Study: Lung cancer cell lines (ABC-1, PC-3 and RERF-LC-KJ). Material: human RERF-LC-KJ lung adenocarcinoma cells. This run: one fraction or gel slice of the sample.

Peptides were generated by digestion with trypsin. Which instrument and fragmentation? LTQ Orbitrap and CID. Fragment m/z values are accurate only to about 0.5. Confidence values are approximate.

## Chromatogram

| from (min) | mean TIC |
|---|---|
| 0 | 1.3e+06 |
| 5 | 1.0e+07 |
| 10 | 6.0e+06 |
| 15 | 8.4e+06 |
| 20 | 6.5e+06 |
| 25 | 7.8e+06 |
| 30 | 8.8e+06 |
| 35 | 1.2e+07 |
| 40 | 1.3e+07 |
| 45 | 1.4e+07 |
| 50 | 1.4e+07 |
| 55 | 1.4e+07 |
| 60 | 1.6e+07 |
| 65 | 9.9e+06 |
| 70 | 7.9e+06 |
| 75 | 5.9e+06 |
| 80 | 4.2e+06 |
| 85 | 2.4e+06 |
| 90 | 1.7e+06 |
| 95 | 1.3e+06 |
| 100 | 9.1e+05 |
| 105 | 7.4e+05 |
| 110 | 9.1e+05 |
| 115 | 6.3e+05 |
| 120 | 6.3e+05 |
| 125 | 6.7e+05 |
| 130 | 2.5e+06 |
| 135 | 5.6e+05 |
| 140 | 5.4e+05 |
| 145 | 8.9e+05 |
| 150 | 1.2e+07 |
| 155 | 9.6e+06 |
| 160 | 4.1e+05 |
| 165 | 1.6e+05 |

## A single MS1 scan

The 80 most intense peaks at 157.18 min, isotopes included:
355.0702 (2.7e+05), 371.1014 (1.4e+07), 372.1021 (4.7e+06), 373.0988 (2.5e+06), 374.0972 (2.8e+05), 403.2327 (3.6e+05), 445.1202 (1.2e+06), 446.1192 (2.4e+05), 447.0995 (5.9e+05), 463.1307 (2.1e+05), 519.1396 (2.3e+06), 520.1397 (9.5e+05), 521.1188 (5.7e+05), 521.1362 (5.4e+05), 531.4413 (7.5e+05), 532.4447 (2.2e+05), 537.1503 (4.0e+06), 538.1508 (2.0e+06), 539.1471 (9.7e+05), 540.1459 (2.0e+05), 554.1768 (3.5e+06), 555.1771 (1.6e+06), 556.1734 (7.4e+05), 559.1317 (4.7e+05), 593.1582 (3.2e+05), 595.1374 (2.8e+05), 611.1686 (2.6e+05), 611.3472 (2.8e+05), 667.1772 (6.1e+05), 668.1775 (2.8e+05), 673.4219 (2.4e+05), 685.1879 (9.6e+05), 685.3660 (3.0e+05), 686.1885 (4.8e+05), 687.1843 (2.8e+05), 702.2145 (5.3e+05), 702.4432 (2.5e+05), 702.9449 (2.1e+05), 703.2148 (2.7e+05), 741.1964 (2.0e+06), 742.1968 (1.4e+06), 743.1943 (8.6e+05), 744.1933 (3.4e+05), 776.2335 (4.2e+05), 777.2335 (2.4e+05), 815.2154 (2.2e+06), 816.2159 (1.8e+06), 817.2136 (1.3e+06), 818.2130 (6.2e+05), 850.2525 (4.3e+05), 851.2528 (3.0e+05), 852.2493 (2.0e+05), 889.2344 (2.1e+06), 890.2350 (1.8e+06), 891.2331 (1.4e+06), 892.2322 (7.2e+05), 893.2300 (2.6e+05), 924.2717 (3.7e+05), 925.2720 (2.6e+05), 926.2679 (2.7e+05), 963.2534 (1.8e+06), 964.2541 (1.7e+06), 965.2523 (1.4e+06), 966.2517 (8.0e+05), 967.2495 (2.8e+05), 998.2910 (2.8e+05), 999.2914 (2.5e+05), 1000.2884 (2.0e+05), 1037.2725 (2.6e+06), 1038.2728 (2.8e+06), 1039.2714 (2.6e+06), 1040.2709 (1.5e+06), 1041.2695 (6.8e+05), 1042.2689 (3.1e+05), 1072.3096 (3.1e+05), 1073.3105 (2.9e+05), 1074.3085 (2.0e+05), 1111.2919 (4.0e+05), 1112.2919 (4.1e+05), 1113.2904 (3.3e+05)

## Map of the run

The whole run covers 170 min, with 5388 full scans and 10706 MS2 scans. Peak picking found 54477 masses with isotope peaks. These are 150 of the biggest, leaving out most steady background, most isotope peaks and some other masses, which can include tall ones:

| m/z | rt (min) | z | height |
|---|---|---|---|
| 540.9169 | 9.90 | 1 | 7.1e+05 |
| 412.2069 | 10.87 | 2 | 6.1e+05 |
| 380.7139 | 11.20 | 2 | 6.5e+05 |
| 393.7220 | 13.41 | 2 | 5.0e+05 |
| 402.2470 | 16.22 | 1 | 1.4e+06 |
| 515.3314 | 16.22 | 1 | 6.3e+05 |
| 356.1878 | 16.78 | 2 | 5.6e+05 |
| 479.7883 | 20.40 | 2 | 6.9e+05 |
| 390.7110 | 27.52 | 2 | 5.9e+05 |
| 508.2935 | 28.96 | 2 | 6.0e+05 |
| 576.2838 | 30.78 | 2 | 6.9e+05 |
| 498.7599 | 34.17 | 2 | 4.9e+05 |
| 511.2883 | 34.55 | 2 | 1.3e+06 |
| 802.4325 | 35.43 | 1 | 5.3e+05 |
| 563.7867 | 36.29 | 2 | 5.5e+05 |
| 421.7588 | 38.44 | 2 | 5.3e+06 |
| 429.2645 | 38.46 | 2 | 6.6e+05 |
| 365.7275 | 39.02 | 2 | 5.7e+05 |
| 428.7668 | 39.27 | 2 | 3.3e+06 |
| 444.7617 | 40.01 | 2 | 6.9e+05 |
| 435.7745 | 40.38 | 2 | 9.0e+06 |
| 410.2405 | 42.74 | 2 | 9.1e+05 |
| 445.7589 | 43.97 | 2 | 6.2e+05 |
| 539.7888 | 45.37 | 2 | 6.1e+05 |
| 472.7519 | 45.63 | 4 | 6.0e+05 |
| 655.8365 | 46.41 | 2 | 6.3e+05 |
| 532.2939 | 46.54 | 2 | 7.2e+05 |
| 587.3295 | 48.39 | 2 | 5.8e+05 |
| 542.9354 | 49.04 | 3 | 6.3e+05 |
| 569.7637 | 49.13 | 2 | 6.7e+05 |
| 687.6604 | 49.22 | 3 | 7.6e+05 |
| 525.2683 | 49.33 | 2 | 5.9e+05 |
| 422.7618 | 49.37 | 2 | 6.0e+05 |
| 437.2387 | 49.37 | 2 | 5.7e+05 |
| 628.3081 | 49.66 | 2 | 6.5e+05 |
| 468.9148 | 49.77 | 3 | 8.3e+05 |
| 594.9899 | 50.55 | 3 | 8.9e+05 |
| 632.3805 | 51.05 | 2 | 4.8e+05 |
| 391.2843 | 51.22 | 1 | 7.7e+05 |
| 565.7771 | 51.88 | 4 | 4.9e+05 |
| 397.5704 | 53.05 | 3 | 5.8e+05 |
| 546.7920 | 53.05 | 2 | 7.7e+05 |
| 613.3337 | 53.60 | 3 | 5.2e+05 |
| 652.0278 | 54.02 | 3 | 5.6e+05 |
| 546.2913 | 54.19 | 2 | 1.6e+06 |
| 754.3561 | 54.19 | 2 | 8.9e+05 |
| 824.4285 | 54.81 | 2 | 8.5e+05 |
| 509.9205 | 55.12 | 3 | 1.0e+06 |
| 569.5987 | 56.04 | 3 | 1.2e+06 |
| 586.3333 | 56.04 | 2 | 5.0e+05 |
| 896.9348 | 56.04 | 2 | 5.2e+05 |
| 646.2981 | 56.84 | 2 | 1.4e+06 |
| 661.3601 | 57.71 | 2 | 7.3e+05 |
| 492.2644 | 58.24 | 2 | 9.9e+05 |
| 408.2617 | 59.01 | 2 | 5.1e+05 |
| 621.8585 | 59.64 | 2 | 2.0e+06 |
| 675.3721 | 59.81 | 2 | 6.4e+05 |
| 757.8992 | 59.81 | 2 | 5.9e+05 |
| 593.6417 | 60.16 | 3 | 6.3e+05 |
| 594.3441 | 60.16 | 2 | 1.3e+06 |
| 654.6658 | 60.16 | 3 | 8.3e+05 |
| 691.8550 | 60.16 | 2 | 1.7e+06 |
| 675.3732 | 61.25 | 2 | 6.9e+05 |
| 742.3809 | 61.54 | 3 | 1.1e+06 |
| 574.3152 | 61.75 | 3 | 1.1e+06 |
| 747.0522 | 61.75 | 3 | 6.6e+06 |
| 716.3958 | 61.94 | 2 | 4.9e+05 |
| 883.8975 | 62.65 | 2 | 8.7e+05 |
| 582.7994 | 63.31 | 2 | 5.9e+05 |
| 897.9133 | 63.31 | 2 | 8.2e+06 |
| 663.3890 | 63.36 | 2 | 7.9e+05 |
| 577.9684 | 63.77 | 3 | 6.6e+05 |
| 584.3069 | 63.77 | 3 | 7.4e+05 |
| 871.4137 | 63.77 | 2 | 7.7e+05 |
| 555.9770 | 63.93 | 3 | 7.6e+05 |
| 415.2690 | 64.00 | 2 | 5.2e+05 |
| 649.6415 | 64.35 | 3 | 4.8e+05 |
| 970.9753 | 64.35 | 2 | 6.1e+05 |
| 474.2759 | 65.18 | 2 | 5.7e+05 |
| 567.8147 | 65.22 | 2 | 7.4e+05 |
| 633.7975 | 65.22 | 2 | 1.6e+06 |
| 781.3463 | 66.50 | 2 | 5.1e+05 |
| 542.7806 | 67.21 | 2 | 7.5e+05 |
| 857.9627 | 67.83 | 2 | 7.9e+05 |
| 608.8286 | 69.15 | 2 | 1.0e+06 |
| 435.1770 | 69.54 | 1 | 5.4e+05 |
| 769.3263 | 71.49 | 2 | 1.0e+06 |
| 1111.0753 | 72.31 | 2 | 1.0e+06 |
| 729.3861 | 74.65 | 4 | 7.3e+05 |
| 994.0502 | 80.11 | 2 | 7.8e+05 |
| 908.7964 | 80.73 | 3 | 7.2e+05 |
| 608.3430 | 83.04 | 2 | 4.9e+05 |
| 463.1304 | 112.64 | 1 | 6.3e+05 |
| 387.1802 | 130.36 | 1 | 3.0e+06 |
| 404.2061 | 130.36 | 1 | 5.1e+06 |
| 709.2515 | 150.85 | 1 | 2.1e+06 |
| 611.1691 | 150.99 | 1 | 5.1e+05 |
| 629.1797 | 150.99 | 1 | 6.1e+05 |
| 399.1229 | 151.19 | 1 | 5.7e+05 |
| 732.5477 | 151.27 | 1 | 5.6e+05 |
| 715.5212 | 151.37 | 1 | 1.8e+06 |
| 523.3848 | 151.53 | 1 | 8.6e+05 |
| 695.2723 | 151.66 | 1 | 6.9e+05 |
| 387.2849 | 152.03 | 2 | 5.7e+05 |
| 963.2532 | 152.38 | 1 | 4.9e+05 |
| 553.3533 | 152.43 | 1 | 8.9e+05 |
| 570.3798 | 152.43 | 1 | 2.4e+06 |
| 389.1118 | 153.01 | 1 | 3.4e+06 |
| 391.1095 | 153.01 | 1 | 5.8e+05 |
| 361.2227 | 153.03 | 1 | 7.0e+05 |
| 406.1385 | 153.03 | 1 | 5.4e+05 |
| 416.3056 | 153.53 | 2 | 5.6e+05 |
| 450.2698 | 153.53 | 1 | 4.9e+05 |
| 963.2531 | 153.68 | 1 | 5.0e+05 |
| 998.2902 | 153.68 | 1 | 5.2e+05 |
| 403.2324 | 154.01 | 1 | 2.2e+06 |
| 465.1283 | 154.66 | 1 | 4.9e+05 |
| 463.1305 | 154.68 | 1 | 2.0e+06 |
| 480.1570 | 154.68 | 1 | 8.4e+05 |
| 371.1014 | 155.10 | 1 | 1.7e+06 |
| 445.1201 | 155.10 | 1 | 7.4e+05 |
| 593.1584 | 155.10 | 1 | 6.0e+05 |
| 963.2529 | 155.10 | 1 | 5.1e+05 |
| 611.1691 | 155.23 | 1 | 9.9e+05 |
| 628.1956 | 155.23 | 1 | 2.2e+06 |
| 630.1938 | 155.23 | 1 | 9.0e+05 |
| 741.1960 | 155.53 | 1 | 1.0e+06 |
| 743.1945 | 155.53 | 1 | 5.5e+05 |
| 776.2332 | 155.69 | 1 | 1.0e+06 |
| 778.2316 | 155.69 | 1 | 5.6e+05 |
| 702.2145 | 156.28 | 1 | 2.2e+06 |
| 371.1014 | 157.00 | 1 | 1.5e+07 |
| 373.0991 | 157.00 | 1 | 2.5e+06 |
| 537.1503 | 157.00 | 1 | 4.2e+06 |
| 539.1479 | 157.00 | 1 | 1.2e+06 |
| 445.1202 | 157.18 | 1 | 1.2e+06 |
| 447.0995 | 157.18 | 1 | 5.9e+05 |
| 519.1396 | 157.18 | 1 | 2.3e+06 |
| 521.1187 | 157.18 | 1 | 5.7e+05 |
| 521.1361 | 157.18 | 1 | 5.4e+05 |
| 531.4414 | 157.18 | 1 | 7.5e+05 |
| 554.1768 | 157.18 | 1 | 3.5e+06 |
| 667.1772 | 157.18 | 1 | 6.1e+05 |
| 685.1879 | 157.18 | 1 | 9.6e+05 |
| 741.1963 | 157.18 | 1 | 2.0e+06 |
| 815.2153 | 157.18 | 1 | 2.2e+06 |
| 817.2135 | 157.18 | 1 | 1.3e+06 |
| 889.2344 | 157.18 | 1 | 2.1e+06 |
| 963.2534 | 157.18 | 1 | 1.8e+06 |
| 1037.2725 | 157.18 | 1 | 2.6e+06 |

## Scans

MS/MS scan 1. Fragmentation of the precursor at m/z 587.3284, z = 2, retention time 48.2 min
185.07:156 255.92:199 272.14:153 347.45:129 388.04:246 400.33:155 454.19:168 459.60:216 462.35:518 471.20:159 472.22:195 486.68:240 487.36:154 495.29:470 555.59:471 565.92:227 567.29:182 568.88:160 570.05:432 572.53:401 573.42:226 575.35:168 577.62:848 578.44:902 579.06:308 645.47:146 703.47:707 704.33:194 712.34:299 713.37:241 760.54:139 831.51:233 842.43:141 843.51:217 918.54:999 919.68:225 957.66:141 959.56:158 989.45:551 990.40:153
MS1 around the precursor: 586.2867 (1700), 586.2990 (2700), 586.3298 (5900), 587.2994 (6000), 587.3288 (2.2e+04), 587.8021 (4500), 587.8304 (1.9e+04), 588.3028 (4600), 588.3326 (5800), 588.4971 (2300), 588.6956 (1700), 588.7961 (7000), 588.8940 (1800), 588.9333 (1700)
Sequences that fit:
- ALASQLQDSLK (near certain, 99%)
Source protein: Vinculin (VCL, P18206)
Fragment annotation:
347.45 y3
462.35 y4
703.47 y6
831.51 y7
918.54 y8
989.45 y9
495.29 y9^2
185.07 b2
471.20 b5
712.34 b7
454.19 b5-NH3
567.29 b6-NH3
578.44 p-H2O^2
704.33 y6+i
919.68 y8+i
990.40 y9+i

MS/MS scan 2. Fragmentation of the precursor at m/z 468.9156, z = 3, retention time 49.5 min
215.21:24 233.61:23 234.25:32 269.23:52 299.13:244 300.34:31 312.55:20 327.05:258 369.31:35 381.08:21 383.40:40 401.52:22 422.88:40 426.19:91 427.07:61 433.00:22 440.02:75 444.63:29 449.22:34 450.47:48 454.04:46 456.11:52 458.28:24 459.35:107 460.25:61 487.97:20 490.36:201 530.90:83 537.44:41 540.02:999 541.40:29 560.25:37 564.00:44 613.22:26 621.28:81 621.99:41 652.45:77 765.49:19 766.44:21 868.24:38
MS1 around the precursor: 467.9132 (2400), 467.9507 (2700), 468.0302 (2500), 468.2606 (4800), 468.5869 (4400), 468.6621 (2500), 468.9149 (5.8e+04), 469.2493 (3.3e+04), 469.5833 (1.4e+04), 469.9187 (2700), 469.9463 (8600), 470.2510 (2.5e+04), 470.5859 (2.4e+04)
Sequences that fit:
- YYVTIIDAPGHR (near certain, 99%)
Source protein: Elongation factor 1-alpha 1 (EEF1A1, P68104) (or a close relative)
Fragment annotation:
369.31 y3
537.44 y5
652.45 y6
765.49 y7
383.40 y7^2
440.02 y8^2
490.36 y9^2
540.02 y10^2
621.28 y11^2
426.19 b3
449.22 y4-NH3
530.90 y10-H2O^2
299.13 a2
327.05 b2 or y6^2

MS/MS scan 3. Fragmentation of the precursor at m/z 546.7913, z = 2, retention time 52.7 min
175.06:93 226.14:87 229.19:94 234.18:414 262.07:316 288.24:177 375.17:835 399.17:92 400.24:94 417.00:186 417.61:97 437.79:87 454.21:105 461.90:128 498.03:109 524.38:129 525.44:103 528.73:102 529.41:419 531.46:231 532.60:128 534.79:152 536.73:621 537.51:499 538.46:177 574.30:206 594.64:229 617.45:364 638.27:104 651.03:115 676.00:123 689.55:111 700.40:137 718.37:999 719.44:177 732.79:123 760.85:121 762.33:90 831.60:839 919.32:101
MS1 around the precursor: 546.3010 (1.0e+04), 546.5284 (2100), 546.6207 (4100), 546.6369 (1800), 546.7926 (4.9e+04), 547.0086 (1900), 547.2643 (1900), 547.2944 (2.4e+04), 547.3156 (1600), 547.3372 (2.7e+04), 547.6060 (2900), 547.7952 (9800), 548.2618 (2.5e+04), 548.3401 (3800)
Sequences that fit:
- NFITAEELR (near certain, 99%)
Source protein: Alpha-actinin-4 (ACTN4, O43707)
Fragment annotation:
175.06 y1
288.24 y2
617.45 y5
718.37 y6
831.60 y7
262.07 b2
375.17 b3
399.17 y3-H2O
400.24 y3-NH3
700.40 y6-H2O
234.18 a2
719.44 y6+i

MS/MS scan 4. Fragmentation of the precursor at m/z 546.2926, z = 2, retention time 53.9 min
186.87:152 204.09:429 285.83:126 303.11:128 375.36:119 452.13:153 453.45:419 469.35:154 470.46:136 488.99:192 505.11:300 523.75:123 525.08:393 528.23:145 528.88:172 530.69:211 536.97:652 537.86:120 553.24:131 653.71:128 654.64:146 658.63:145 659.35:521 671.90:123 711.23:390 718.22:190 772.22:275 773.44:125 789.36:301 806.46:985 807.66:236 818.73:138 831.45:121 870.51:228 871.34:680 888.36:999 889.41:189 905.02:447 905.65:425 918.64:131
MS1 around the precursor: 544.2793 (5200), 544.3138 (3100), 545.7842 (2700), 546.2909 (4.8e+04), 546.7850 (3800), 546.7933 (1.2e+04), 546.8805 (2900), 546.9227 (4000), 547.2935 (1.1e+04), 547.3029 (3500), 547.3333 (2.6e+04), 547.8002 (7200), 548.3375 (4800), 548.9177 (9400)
Sequences that fit:
- GEVFNELVGK (near certain, 99%)
Source protein: Integrin beta-1 (ITGB1, P05556)
Fragment annotation:
204.09 y2
303.11 y3
659.35 y6
806.46 y7
905.65 y8
453.45 y8^2
789.36 b7
888.36 b8
528.23 y5-NH3
870.51 b8-H2O
871.34 b8-NH3
536.97 p-H2O^2
889.41 b8+i

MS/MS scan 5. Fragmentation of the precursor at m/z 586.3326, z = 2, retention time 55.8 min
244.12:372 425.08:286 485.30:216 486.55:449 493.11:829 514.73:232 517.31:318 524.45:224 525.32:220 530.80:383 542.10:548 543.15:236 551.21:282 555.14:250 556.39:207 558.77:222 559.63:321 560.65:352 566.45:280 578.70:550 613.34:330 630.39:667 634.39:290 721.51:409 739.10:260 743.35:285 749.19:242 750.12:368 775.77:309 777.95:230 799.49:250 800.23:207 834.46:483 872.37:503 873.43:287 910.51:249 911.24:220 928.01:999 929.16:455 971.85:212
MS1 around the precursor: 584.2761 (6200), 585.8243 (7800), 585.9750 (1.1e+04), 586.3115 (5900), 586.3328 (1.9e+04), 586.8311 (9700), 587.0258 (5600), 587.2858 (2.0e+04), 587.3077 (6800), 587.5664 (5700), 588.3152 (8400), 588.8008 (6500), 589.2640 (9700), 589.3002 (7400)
Sequences that fit:
- SLVEIADTVPK (near certain, 99%)
Source protein: Importin-5 (IPO5, O00410) (or a close relative)
Fragment annotation:
244.12 y2
630.39 y6
743.35 y7
872.37 y8
486.55 y9^2
542.10 b5
613.34 b6
910.51 b9-H2O
543.15 b5+i
873.43 y8+i

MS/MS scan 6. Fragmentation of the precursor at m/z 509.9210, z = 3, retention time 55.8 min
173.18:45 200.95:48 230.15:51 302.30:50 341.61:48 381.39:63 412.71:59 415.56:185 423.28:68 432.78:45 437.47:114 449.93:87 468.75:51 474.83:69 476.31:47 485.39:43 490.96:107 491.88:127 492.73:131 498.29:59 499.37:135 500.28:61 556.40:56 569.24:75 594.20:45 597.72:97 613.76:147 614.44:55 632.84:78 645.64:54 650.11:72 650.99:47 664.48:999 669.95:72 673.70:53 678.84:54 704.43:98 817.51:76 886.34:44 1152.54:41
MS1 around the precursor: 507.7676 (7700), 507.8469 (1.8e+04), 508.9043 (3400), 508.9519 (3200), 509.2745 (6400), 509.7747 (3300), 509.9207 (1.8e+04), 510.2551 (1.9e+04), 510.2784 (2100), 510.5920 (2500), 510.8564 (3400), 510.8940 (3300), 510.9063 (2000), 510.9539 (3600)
Sequences that fit:
- SLTNDWEDHLAVK (very likely, 90%)
Source protein: Heat shock protein HSP 90-beta (HSP90AB1, P08238) (or a close relative)
Fragment annotation:
341.61 y6^2
499.37 y8^2
613.76 y10^2
664.48 y11^2
200.95 b2
302.30 b3
437.47 y11-H2O^3
632.84 b11-H2O^2
173.18 a2
597.72 b10-NH3^2 or b10-H2O^2

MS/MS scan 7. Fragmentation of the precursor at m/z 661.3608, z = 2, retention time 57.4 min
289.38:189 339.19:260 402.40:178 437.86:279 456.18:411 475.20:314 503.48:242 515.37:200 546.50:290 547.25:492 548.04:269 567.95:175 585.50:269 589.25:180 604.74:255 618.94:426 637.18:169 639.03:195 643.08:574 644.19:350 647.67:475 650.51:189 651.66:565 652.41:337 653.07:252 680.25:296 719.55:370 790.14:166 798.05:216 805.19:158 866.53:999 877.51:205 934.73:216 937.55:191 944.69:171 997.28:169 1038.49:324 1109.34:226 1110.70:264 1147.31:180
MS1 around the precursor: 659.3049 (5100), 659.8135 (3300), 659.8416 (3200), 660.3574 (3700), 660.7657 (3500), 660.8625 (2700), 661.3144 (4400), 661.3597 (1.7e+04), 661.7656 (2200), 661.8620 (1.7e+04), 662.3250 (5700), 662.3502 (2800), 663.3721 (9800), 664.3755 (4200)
Sequences that fit:
- VLATAFDTTLGGR (near certain, 99%)
Source protein: Heat shock 70 kDa protein 4 (HSPA4, P34932)
Fragment annotation:
289.38 y3
402.40 y4
503.48 y5
719.55 y7
866.53 y8
937.55 y9
1038.49 y10
456.18 b5
585.50 b6-H2O

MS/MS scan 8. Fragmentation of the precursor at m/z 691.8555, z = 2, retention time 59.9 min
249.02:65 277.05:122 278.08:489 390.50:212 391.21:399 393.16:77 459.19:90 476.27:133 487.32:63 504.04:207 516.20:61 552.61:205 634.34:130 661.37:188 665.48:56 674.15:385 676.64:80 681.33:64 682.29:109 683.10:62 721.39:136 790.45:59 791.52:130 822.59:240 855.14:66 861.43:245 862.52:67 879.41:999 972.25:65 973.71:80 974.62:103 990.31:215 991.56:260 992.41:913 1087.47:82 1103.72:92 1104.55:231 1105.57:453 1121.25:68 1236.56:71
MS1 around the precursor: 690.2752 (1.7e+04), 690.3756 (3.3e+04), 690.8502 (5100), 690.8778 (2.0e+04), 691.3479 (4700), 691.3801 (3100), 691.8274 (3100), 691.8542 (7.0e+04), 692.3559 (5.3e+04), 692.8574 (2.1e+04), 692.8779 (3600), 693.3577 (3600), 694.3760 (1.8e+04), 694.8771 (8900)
Sequences that fit:
- YNILGTNTIMDK (near certain, 99%)
Source protein: Heterogeneous nuclear ribonucleoprotein U (HNRNPU, Q00839)
Fragment annotation:
393.16 y3
721.39 y6
822.59 y7
879.41 y8
992.41 y9
1105.57 y10
278.08 b2
391.21 b3
504.04 b4
990.31 b9
1236.56 b11
861.43 y8-H2O
974.62 y9-H2O
1087.47 y10-H2O
487.32 b4-NH3
1103.72 b10-H2O
1104.55 b10-NH3
476.27 a4
634.34 a6
862.52 y8-H2O+i

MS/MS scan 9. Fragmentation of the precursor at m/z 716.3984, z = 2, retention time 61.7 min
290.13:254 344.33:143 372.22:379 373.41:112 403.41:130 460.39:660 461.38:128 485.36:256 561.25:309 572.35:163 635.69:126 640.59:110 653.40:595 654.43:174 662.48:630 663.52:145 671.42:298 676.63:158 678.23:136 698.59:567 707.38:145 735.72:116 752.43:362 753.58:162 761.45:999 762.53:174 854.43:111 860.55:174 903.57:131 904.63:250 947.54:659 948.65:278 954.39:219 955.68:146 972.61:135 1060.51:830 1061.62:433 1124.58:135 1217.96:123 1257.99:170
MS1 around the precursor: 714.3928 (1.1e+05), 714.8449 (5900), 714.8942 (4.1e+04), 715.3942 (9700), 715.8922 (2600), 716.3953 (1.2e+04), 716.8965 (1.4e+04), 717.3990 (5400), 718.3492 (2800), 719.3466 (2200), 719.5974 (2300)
Sequences that fit:
- NTGVISVVTTGLDR (near certain, 99%)
Source protein: Cadherin-1 (CDH1, P12830)
Fragment annotation:
290.13 y2
403.41 y3
460.39 y4
561.25 y5
662.48 y6
761.45 y7
860.55 y8
947.54 y9
1060.51 y10
372.22 b4
485.36 b5
572.35 b6
671.42 b7
972.61 b10
653.40 b7-H2O
752.43 b8-H2O
854.43 b9-NH3
1124.58 b12-H2O
344.33 a4
707.38 p-H2O^2
373.41 b4+i
461.38 y4+i
663.52 y6+i
753.58 b8-H2O+i
762.53 y7+i
948.65 y9+i
1061.62 y10+i

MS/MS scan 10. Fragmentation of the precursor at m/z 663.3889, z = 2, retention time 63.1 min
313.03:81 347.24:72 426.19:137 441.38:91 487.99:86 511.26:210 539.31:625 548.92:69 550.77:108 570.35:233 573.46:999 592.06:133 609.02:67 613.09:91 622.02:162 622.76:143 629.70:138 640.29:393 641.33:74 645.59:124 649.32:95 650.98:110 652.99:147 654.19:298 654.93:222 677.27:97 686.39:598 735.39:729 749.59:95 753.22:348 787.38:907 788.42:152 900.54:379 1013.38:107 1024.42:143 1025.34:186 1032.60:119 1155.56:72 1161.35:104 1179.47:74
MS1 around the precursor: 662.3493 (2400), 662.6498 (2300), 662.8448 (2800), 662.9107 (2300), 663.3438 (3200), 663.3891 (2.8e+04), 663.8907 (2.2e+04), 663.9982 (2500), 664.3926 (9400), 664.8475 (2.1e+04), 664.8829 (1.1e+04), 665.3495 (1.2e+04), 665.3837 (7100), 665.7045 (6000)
Sequences that fit:
- AVAALLTIPEAEK (near certain, 99%)
Source protein: Cullin-associated NEDD8-dissociated protein 1 (CAND1, Q86VP6)
Fragment annotation:
347.24 y3
573.46 y5
686.39 y6
787.38 y7
900.54 y8
1013.38 y9
1155.56 y11
313.03 b4
426.19 b5
539.31 b6
640.29 b7
753.22 b8
1179.47 b12
735.39 b8-H2O
1032.60 b11-H2O
654.19 p-H2O^2
641.33 b7+i
788.42 y7+i

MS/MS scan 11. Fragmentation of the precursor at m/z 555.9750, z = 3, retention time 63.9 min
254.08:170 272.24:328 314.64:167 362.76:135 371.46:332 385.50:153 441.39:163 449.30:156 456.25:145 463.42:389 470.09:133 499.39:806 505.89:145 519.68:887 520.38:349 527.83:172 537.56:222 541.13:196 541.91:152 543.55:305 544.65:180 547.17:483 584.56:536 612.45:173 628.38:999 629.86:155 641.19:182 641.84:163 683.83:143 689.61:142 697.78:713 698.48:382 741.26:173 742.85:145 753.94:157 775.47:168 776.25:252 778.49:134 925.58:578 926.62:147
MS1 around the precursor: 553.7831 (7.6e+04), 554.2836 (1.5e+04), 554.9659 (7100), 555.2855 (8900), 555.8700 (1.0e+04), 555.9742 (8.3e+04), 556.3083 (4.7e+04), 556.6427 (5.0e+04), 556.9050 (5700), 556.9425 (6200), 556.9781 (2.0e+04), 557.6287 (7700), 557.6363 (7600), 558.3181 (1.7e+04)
Sequences that fit:
- AFAHITGGGLLENIPR (near certain, 99%)
Source protein: Trifunctional purine biosynthetic protein adenosine-3 (GART, P22102)
Fragment annotation:
272.24 y2
499.39 y4
628.38 y5
371.46 y6^2
456.25 y8^2
925.58 b10
463.42 b10^2
519.68 b11^2
584.56 b12^2
697.78 b14^2
926.62 b10+i

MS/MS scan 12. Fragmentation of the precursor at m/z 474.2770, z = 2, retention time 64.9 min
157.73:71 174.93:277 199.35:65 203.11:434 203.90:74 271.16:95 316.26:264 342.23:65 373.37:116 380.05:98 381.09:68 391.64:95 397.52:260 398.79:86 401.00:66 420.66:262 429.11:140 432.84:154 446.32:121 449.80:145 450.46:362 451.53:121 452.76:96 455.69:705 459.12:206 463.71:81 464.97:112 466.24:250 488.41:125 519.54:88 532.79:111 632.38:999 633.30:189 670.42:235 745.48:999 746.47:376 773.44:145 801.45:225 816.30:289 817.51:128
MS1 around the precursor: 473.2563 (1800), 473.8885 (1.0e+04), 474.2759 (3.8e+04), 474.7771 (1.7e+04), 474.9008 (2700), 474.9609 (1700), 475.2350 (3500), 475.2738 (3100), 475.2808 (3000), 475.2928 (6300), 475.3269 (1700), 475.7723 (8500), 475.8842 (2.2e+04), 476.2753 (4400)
Sequences that fit:
- MAILQIMK (near certain, 99%)
Source protein: Transcription intermediary factor 1-beta (TRIM28, Q13263)
Fragment annotation:
632.38 y5
745.48 y6
203.11 b2
316.26 b3
670.42 b6
801.45 b7
773.44 a7
633.30 y5+i
746.47 y6+i

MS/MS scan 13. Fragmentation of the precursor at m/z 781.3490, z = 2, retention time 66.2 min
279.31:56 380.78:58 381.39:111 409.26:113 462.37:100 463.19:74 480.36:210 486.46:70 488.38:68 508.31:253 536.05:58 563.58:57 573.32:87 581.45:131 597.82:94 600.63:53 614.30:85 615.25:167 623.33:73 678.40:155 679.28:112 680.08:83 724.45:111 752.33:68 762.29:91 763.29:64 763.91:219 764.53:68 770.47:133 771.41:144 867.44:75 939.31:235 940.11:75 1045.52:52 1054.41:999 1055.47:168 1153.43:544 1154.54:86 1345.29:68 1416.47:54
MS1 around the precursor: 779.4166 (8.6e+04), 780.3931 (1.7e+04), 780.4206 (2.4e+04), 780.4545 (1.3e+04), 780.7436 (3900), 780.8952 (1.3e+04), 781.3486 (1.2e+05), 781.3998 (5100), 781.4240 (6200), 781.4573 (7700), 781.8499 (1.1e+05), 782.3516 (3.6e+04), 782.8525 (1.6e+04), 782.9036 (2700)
Sequences that fit:
- GFGFVDFNSEEDAK (near certain, 99%)
Source protein: Nucleolin (NCL, P19338)
Fragment annotation:
462.37 y4
678.40 y6
939.31 y8
1054.41 y9
1153.43 y10
409.26 b4
508.31 b5
623.33 b6
770.47 b7
573.32 y5-H2O
752.33 b7-H2O
867.44 b8-NH3
381.39 a4
480.36 a5
1055.47 y9+i
1154.54 y10+i

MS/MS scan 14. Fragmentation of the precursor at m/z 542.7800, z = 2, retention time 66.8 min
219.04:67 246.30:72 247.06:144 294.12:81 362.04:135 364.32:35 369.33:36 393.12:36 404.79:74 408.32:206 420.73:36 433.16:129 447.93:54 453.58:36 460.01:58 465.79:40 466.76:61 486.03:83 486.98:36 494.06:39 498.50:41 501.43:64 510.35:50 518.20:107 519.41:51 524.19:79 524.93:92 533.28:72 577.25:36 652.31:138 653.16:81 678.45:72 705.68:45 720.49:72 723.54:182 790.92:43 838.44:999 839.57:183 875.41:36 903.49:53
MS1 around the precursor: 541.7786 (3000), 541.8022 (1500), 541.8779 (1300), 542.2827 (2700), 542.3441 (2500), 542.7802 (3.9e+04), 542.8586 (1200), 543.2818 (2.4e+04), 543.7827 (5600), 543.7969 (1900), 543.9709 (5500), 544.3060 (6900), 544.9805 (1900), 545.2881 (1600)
Sequences that fit:
- VFDAIMNFK (near certain, 99%)
Source protein: Elongation factor 2 (EEF2, P13639)
Fragment annotation:
294.12 y2
408.32 y3
652.31 y5
723.54 y6
838.44 y7
247.06 b2
362.04 b3
433.16 b4
219.04 a2
518.20 a5
839.57 y7+i

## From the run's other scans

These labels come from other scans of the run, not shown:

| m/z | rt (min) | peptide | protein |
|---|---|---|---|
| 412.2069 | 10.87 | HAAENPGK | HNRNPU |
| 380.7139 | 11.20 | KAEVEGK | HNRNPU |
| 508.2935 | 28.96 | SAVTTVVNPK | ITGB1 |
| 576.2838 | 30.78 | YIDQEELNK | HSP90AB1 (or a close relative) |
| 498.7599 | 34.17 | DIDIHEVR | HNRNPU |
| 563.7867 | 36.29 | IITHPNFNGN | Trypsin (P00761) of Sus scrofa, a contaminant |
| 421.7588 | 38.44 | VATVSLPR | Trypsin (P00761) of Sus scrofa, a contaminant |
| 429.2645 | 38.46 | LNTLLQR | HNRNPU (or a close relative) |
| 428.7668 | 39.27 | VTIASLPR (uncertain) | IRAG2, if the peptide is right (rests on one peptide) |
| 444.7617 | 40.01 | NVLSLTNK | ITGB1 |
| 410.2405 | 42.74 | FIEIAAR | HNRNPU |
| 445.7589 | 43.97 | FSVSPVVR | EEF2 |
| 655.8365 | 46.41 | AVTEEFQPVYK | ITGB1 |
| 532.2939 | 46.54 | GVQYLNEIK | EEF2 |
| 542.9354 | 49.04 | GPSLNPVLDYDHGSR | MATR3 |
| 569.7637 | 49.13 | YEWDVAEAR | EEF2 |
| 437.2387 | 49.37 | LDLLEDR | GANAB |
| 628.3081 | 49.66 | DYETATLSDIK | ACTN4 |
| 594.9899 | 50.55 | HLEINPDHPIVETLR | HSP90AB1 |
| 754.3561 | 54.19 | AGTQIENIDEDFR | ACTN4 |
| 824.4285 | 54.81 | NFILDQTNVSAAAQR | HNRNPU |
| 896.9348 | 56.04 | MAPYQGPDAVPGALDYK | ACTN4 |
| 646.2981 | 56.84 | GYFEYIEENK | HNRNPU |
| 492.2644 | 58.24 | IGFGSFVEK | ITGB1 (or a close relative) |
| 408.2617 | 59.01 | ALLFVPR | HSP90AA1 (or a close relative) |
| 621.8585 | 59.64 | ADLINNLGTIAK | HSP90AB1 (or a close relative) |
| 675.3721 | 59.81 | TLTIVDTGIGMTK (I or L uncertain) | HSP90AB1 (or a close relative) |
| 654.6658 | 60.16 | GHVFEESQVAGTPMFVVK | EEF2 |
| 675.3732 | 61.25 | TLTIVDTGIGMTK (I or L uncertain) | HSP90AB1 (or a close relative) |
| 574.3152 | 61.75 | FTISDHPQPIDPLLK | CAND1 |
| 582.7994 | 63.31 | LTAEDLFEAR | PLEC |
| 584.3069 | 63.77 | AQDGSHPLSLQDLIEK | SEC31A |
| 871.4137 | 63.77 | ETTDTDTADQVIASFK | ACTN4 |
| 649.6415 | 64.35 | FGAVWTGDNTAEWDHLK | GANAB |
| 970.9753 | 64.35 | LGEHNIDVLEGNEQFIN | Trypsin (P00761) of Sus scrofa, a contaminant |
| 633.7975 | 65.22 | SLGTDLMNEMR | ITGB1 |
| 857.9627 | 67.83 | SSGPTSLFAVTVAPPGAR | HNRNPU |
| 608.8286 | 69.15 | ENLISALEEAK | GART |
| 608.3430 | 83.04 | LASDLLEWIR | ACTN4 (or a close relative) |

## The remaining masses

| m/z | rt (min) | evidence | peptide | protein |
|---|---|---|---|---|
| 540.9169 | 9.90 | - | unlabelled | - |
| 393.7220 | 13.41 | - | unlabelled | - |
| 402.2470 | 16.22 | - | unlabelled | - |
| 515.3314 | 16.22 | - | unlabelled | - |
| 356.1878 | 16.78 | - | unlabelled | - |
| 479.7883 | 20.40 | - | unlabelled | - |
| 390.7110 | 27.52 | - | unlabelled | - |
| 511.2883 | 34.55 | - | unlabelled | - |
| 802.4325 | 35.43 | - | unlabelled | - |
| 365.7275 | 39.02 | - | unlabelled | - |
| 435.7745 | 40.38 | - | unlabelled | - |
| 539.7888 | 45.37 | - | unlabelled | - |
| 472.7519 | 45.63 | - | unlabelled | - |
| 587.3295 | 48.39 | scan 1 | ALASQLQDSLK | VCL |
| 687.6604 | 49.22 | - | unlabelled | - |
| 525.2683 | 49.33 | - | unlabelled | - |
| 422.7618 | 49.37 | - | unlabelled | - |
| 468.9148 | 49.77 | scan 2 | YYVTIIDAPGHR | EEF1A1 (or a close relative) |
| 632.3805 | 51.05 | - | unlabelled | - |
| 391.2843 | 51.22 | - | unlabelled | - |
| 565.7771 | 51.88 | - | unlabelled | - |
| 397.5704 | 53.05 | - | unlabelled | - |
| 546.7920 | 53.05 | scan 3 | NFITAEELR | ACTN4 |
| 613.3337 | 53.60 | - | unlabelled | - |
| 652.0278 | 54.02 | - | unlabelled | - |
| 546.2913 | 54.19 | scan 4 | GEVFNELVGK | ITGB1 |
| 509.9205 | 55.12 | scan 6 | SLTNDWEDHLAVK | HSP90AB1 (or a close relative) |
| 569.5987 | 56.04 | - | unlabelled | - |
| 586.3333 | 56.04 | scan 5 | SLVEIADTVPK | IPO5 (or a close relative) |
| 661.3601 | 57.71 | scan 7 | VLATAFDTTLGGR | HSPA4 |
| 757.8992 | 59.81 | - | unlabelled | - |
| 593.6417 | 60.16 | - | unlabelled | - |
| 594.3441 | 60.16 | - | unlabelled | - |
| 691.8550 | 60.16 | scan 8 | YNILGTNTIMDK | HNRNPU |
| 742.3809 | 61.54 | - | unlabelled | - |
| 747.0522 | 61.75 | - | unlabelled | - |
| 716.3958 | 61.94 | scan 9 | NTGVISVVTTGLDR | CDH1 |
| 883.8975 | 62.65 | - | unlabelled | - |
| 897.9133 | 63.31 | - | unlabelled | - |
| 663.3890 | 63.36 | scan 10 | AVAALLTIPEAEK | CAND1 |
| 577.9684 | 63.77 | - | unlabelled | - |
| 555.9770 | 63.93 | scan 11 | AFAHITGGGLLENIPR | GART |
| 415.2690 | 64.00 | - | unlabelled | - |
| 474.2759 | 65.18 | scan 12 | MAILQIMK | TRIM28 |
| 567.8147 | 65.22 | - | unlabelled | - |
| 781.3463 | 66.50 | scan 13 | GFGFVDFNSEEDAK | NCL |
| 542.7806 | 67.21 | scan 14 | VFDAIMNFK | EEF2 |
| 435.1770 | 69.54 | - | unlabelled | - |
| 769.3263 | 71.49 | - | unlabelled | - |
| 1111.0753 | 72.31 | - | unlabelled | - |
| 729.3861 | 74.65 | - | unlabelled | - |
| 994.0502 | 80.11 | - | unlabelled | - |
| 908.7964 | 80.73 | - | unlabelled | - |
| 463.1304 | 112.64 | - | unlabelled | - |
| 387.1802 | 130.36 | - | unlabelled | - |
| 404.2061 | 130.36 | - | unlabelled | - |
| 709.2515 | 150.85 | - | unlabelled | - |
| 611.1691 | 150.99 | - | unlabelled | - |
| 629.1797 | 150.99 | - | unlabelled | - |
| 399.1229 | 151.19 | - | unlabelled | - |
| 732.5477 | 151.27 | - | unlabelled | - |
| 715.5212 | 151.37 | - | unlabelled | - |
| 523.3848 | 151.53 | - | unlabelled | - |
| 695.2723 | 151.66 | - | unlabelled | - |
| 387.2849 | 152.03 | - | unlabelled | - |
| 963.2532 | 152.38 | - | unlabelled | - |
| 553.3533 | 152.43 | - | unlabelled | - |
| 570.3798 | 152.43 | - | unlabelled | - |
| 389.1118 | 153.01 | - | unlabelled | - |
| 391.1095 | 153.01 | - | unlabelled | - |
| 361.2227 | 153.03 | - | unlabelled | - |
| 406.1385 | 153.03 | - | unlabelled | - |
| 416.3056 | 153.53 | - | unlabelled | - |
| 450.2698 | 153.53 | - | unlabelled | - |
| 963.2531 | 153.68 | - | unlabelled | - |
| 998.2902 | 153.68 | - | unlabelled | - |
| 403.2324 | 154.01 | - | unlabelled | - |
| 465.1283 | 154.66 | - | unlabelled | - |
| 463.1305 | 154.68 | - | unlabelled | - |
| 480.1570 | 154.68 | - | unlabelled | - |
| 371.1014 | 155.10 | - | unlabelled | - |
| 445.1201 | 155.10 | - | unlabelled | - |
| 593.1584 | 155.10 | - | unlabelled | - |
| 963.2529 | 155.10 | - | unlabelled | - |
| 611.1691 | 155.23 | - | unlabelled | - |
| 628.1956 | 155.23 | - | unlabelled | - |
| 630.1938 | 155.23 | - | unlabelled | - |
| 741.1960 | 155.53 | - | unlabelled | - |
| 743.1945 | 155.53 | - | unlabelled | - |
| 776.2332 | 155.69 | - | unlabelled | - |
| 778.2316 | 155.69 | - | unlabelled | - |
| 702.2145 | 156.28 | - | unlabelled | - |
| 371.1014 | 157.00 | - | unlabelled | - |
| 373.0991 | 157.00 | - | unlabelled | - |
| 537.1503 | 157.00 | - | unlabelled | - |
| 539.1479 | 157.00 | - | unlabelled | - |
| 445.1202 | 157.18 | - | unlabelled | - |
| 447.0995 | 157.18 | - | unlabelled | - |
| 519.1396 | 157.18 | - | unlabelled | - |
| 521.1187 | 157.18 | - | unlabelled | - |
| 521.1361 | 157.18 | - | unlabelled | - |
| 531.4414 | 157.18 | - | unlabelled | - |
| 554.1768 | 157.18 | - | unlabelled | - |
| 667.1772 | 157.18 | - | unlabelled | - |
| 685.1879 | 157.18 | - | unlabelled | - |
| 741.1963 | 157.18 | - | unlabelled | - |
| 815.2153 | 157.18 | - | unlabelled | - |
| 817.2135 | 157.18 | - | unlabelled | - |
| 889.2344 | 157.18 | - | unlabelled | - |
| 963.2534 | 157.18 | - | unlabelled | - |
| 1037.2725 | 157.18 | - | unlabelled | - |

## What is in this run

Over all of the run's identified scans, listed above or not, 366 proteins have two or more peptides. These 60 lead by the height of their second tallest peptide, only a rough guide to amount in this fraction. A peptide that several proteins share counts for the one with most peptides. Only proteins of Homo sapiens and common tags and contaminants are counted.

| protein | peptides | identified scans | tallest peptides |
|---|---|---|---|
| Trypsin (P00761, Sus scrofa), a common contaminant | 6 | 15 | 5.3e+06 2.3e+06 6.1e+05 |
| Integrin beta-1 (ITGB1, P05556) | 14 | 18 | 1.6e+06 1.6e+06 9.9e+05 |
| Heterogeneous nuclear ribonucleoprotein U (HNRNPU, Q00839) | 26 | 37 | 1.7e+06 1.4e+06 9.1e+05 |
| Heat shock protein HSP 90-beta (HSP90AB1, P08238) | 25 | 38 | 2.0e+06 1.2e+06 1.0e+06 |
| Elongation factor 1-alpha 1 (EEF1A1, P68104) (or a close relative) | 10 | 13 | 1.2e+06 1.1e+06 8.3e+05 |
| Elongation factor 2 (EEF2, P13639) | 36 | 41 | 9.2e+05 8.3e+05 8.0e+05 |
| Cullin-associated NEDD8-dissociated protein 1 (CAND1, Q86VP6) | 25 | 30 | 1.1e+06 7.9e+05 4.7e+05 |
| Alpha-actinin-4 (ACTN4, O43707) | 40 | 57 | 8.9e+05 7.7e+05 7.7e+05 |
| Trifunctional purine biosynthetic protein adenosine-3 (GART, P22102) | 26 | 28 | 1.0e+06 7.6e+05 2.9e+05 |
| Neutral alpha-glucosidase AB (GANAB, Q14697) | 27 | 31 | 6.7e+05 6.1e+05 5.7e+05 |
| Heat shock protein HSP 90-alpha (HSP90AA1, P07900) | 15 | 21 | 8.3e+05 6.1e+05 5.1e+05 |
| Nucleolin (NCL, P19338) | 17 | 18 | 6.5e+05 5.1e+05 4.0e+05 |
| Staphylococcal nuclease domain-containing protein 1 (SND1, Q7KZF4) | 42 | 53 | 4.8e+05 4.7e+05 3.7e+05 |
| Matrin-3 (MATR3, P43243) | 18 | 23 | 6.3e+05 4.6e+05 2.5e+05 |
| Fatty acid synthase (FASN, P49327) | 60 | 69 | 5.6e+05 4.5e+05 3.4e+05 |
| Protein transport protein Sec31A (SEC31A, O94979) | 21 | 25 | 7.4e+05 4.5e+05 3.7e+05 |
| ATP-citrate synthase (ACLY, P53396) | 31 | 40 | 4.5e+05 4.3e+05 3.3e+05 |
| Transcription intermediary factor 1-beta (TRIM28, Q13263) | 25 | 34 | 5.7e+05 4.1e+05 3.4e+05 |
| Ubiquitin-ribosomal protein eL40 fusion protein (UBA52, P62987) (or a close relative) | 3 | 3 | 4.1e+05 4.1e+05 3.7e+05 |
| Leucine-rich PPR motif-containing protein, mitochondrial (LRPPRC, P42704) | 41 | 50 | 4.9e+05 4.0e+05 2.9e+05 |
| Plectin (PLEC, Q15149) | 65 | 67 | 5.9e+05 3.8e+05 3.1e+05 |
| Endoplasmin (HSP90B1, P14625) | 23 | 25 | 4.8e+05 3.8e+05 3.5e+05 |
| Heat shock 70 kDa protein 4 (HSPA4, P34932) | 26 | 33 | 7.3e+05 3.7e+05 2.7e+05 |
| Importin-7 (IPO7, O95373) | 18 | 24 | 4.0e+05 3.7e+05 2.9e+05 |
| Hypoxia up-regulated protein 1 (HYOU1, Q9Y4L1) | 33 | 41 | 3.9e+05 3.6e+05 3.0e+05 |
| Vinculin (VCL, P18206) | 43 | 47 | 5.8e+05 3.4e+05 2.9e+05 |
| Cadherin-1 (CDH1, P12830) | 12 | 12 | 4.9e+05 3.1e+05 1.8e+05 |
| C-1-tetrahydrofolate synthase, cytoplasmic (MTHFD1, P11586) | 27 | 28 | 3.4e+05 2.9e+05 2.7e+05 |
| Ubiquitin-like modifier-activating enzyme 1 (UBA1, P22314) | 24 | 32 | 3.5e+05 2.7e+05 2.6e+05 |
| Importin-5 (IPO5, O00410) | 17 | 19 | 5.0e+05 2.6e+05 1.8e+05 |
| Amino acid transporter heavy chain SLC3A2 (SLC3A2, P08195) | 15 | 16 | 3.1e+05 2.6e+05 2.5e+05 |
| Actin, cytoplasmic 1 (ACTB, P60709) (or a close relative) | 13 | 15 | 4.6e+05 2.6e+05 2.5e+05 |
| Leucine--tRNA ligase, cytoplasmic (LARS1, Q9P2J5) | 26 | 26 | 3.4e+05 2.5e+05 2.4e+05 |
| DNA replication licensing factor MCM2 (MCM2, P49736) | 19 | 20 | 2.6e+05 2.5e+05 1.7e+05 |
| Glycogen phosphorylase, brain form (PYGB, P11216) | 14 | 14 | 2.7e+05 2.5e+05 2.1e+05 |
| Drebrin (DBN1, Q16643) | 15 | 18 | 2.6e+05 2.4e+05 2.3e+05 |
| Sarcoplasmic/endoplasmic reticulum calcium ATPase 2 (ATP2A2, P16615) | 14 | 15 | 2.5e+05 2.4e+05 2.4e+05 |
| Coatomer subunit beta (COPB1, P53618) | 17 | 20 | 3.5e+05 2.3e+05 2.2e+05 |
| Hexokinase-1 (HK1, P19367) | 20 | 21 | 2.4e+05 2.2e+05 1.8e+05 |
| Unconventional myosin-Ic (MYO1C, O00159) | 25 | 27 | 2.2e+05 2.1e+05 2.1e+05 |
| Exportin-2 (CSE1L, P55060) | 20 | 23 | 2.6e+05 2.1e+05 2.0e+05 |
| AP-1 complex subunit beta-1 (AP1B1, Q10567) | 14 | 18 | 3.5e+05 2.1e+05 2.1e+05 |
| Alanine--tRNA ligase, cytoplasmic (AARS1, P49588) | 23 | 26 | 2.7e+05 2.0e+05 1.6e+05 |
| Eukaryotic translation initiation factor 3 subunit C (EIF3C, Q99613) (or a close relative) | 19 | 23 | 3.3e+05 2.0e+05 1.9e+05 |
| Kinesin-1 heavy chain (KIF5B, P33176) | 29 | 32 | 1.9e+05 1.9e+05 1.6e+05 |
| Coatomer subunit beta' (COPB2, P35606) | 22 | 23 | 2.1e+05 1.9e+05 1.9e+05 |
| Caprin-1 (CAPRIN1, Q14444) | 11 | 11 | 2.3e+05 1.8e+05 1.5e+05 |
| LIM domain only protein 7 (LMO7, Q8WWI1) | 36 | 43 | 1.9e+05 1.7e+05 1.6e+05 |
| Clathrin heavy chain 1 (CLTC, Q00610) | 21 | 22 | 3.6e+05 1.7e+05 1.7e+05 |
| Splicing factor 3B subunit 2 (SF3B2, Q13435) | 20 | 22 | 1.7e+05 1.7e+05 1.6e+05 |
| General transcription factor II-I (GTF2I, P78347) | 18 | 19 | 2.5e+05 1.7e+05 1.3e+05 |
| Pyruvate kinase PKM (PKM, P14618) | 18 | 19 | 1.7e+05 1.7e+05 1.6e+05 |
| 2-oxoglutarate dehydrogenase complex component E1 (OGDH, Q02218) | 17 | 18 | 1.8e+05 1.7e+05 9.4e+04 |
| Puromycin-sensitive aminopeptidase (NPEPPS, P55786) | 14 | 14 | 1.8e+05 1.7e+05 1.5e+05 |
| Calnexin (CANX, P27824) | 8 | 9 | 1.8e+05 1.7e+05 1.2e+05 |
| Isoleucine--tRNA ligase, cytoplasmic (IARS1, P41252) | 23 | 23 | 1.8e+05 1.6e+05 1.6e+05 |
| Major vault protein (MVP, Q14764) | 20 | 23 | 2.0e+05 1.6e+05 1.3e+05 |
| DNA damage-binding protein 1 (DDB1, Q16531) | 19 | 20 | 2.5e+05 1.6e+05 1.3e+05 |
| Endoplasmic reticulum chaperone BiP (HSPA5, P11021) | 13 | 14 | 2.4e+05 1.6e+05 1.5e+05 |
| Nicastrin (NCSTN, Q92542) | 5 | 6 | 1.9e+05 1.6e+05 1.2e+05 |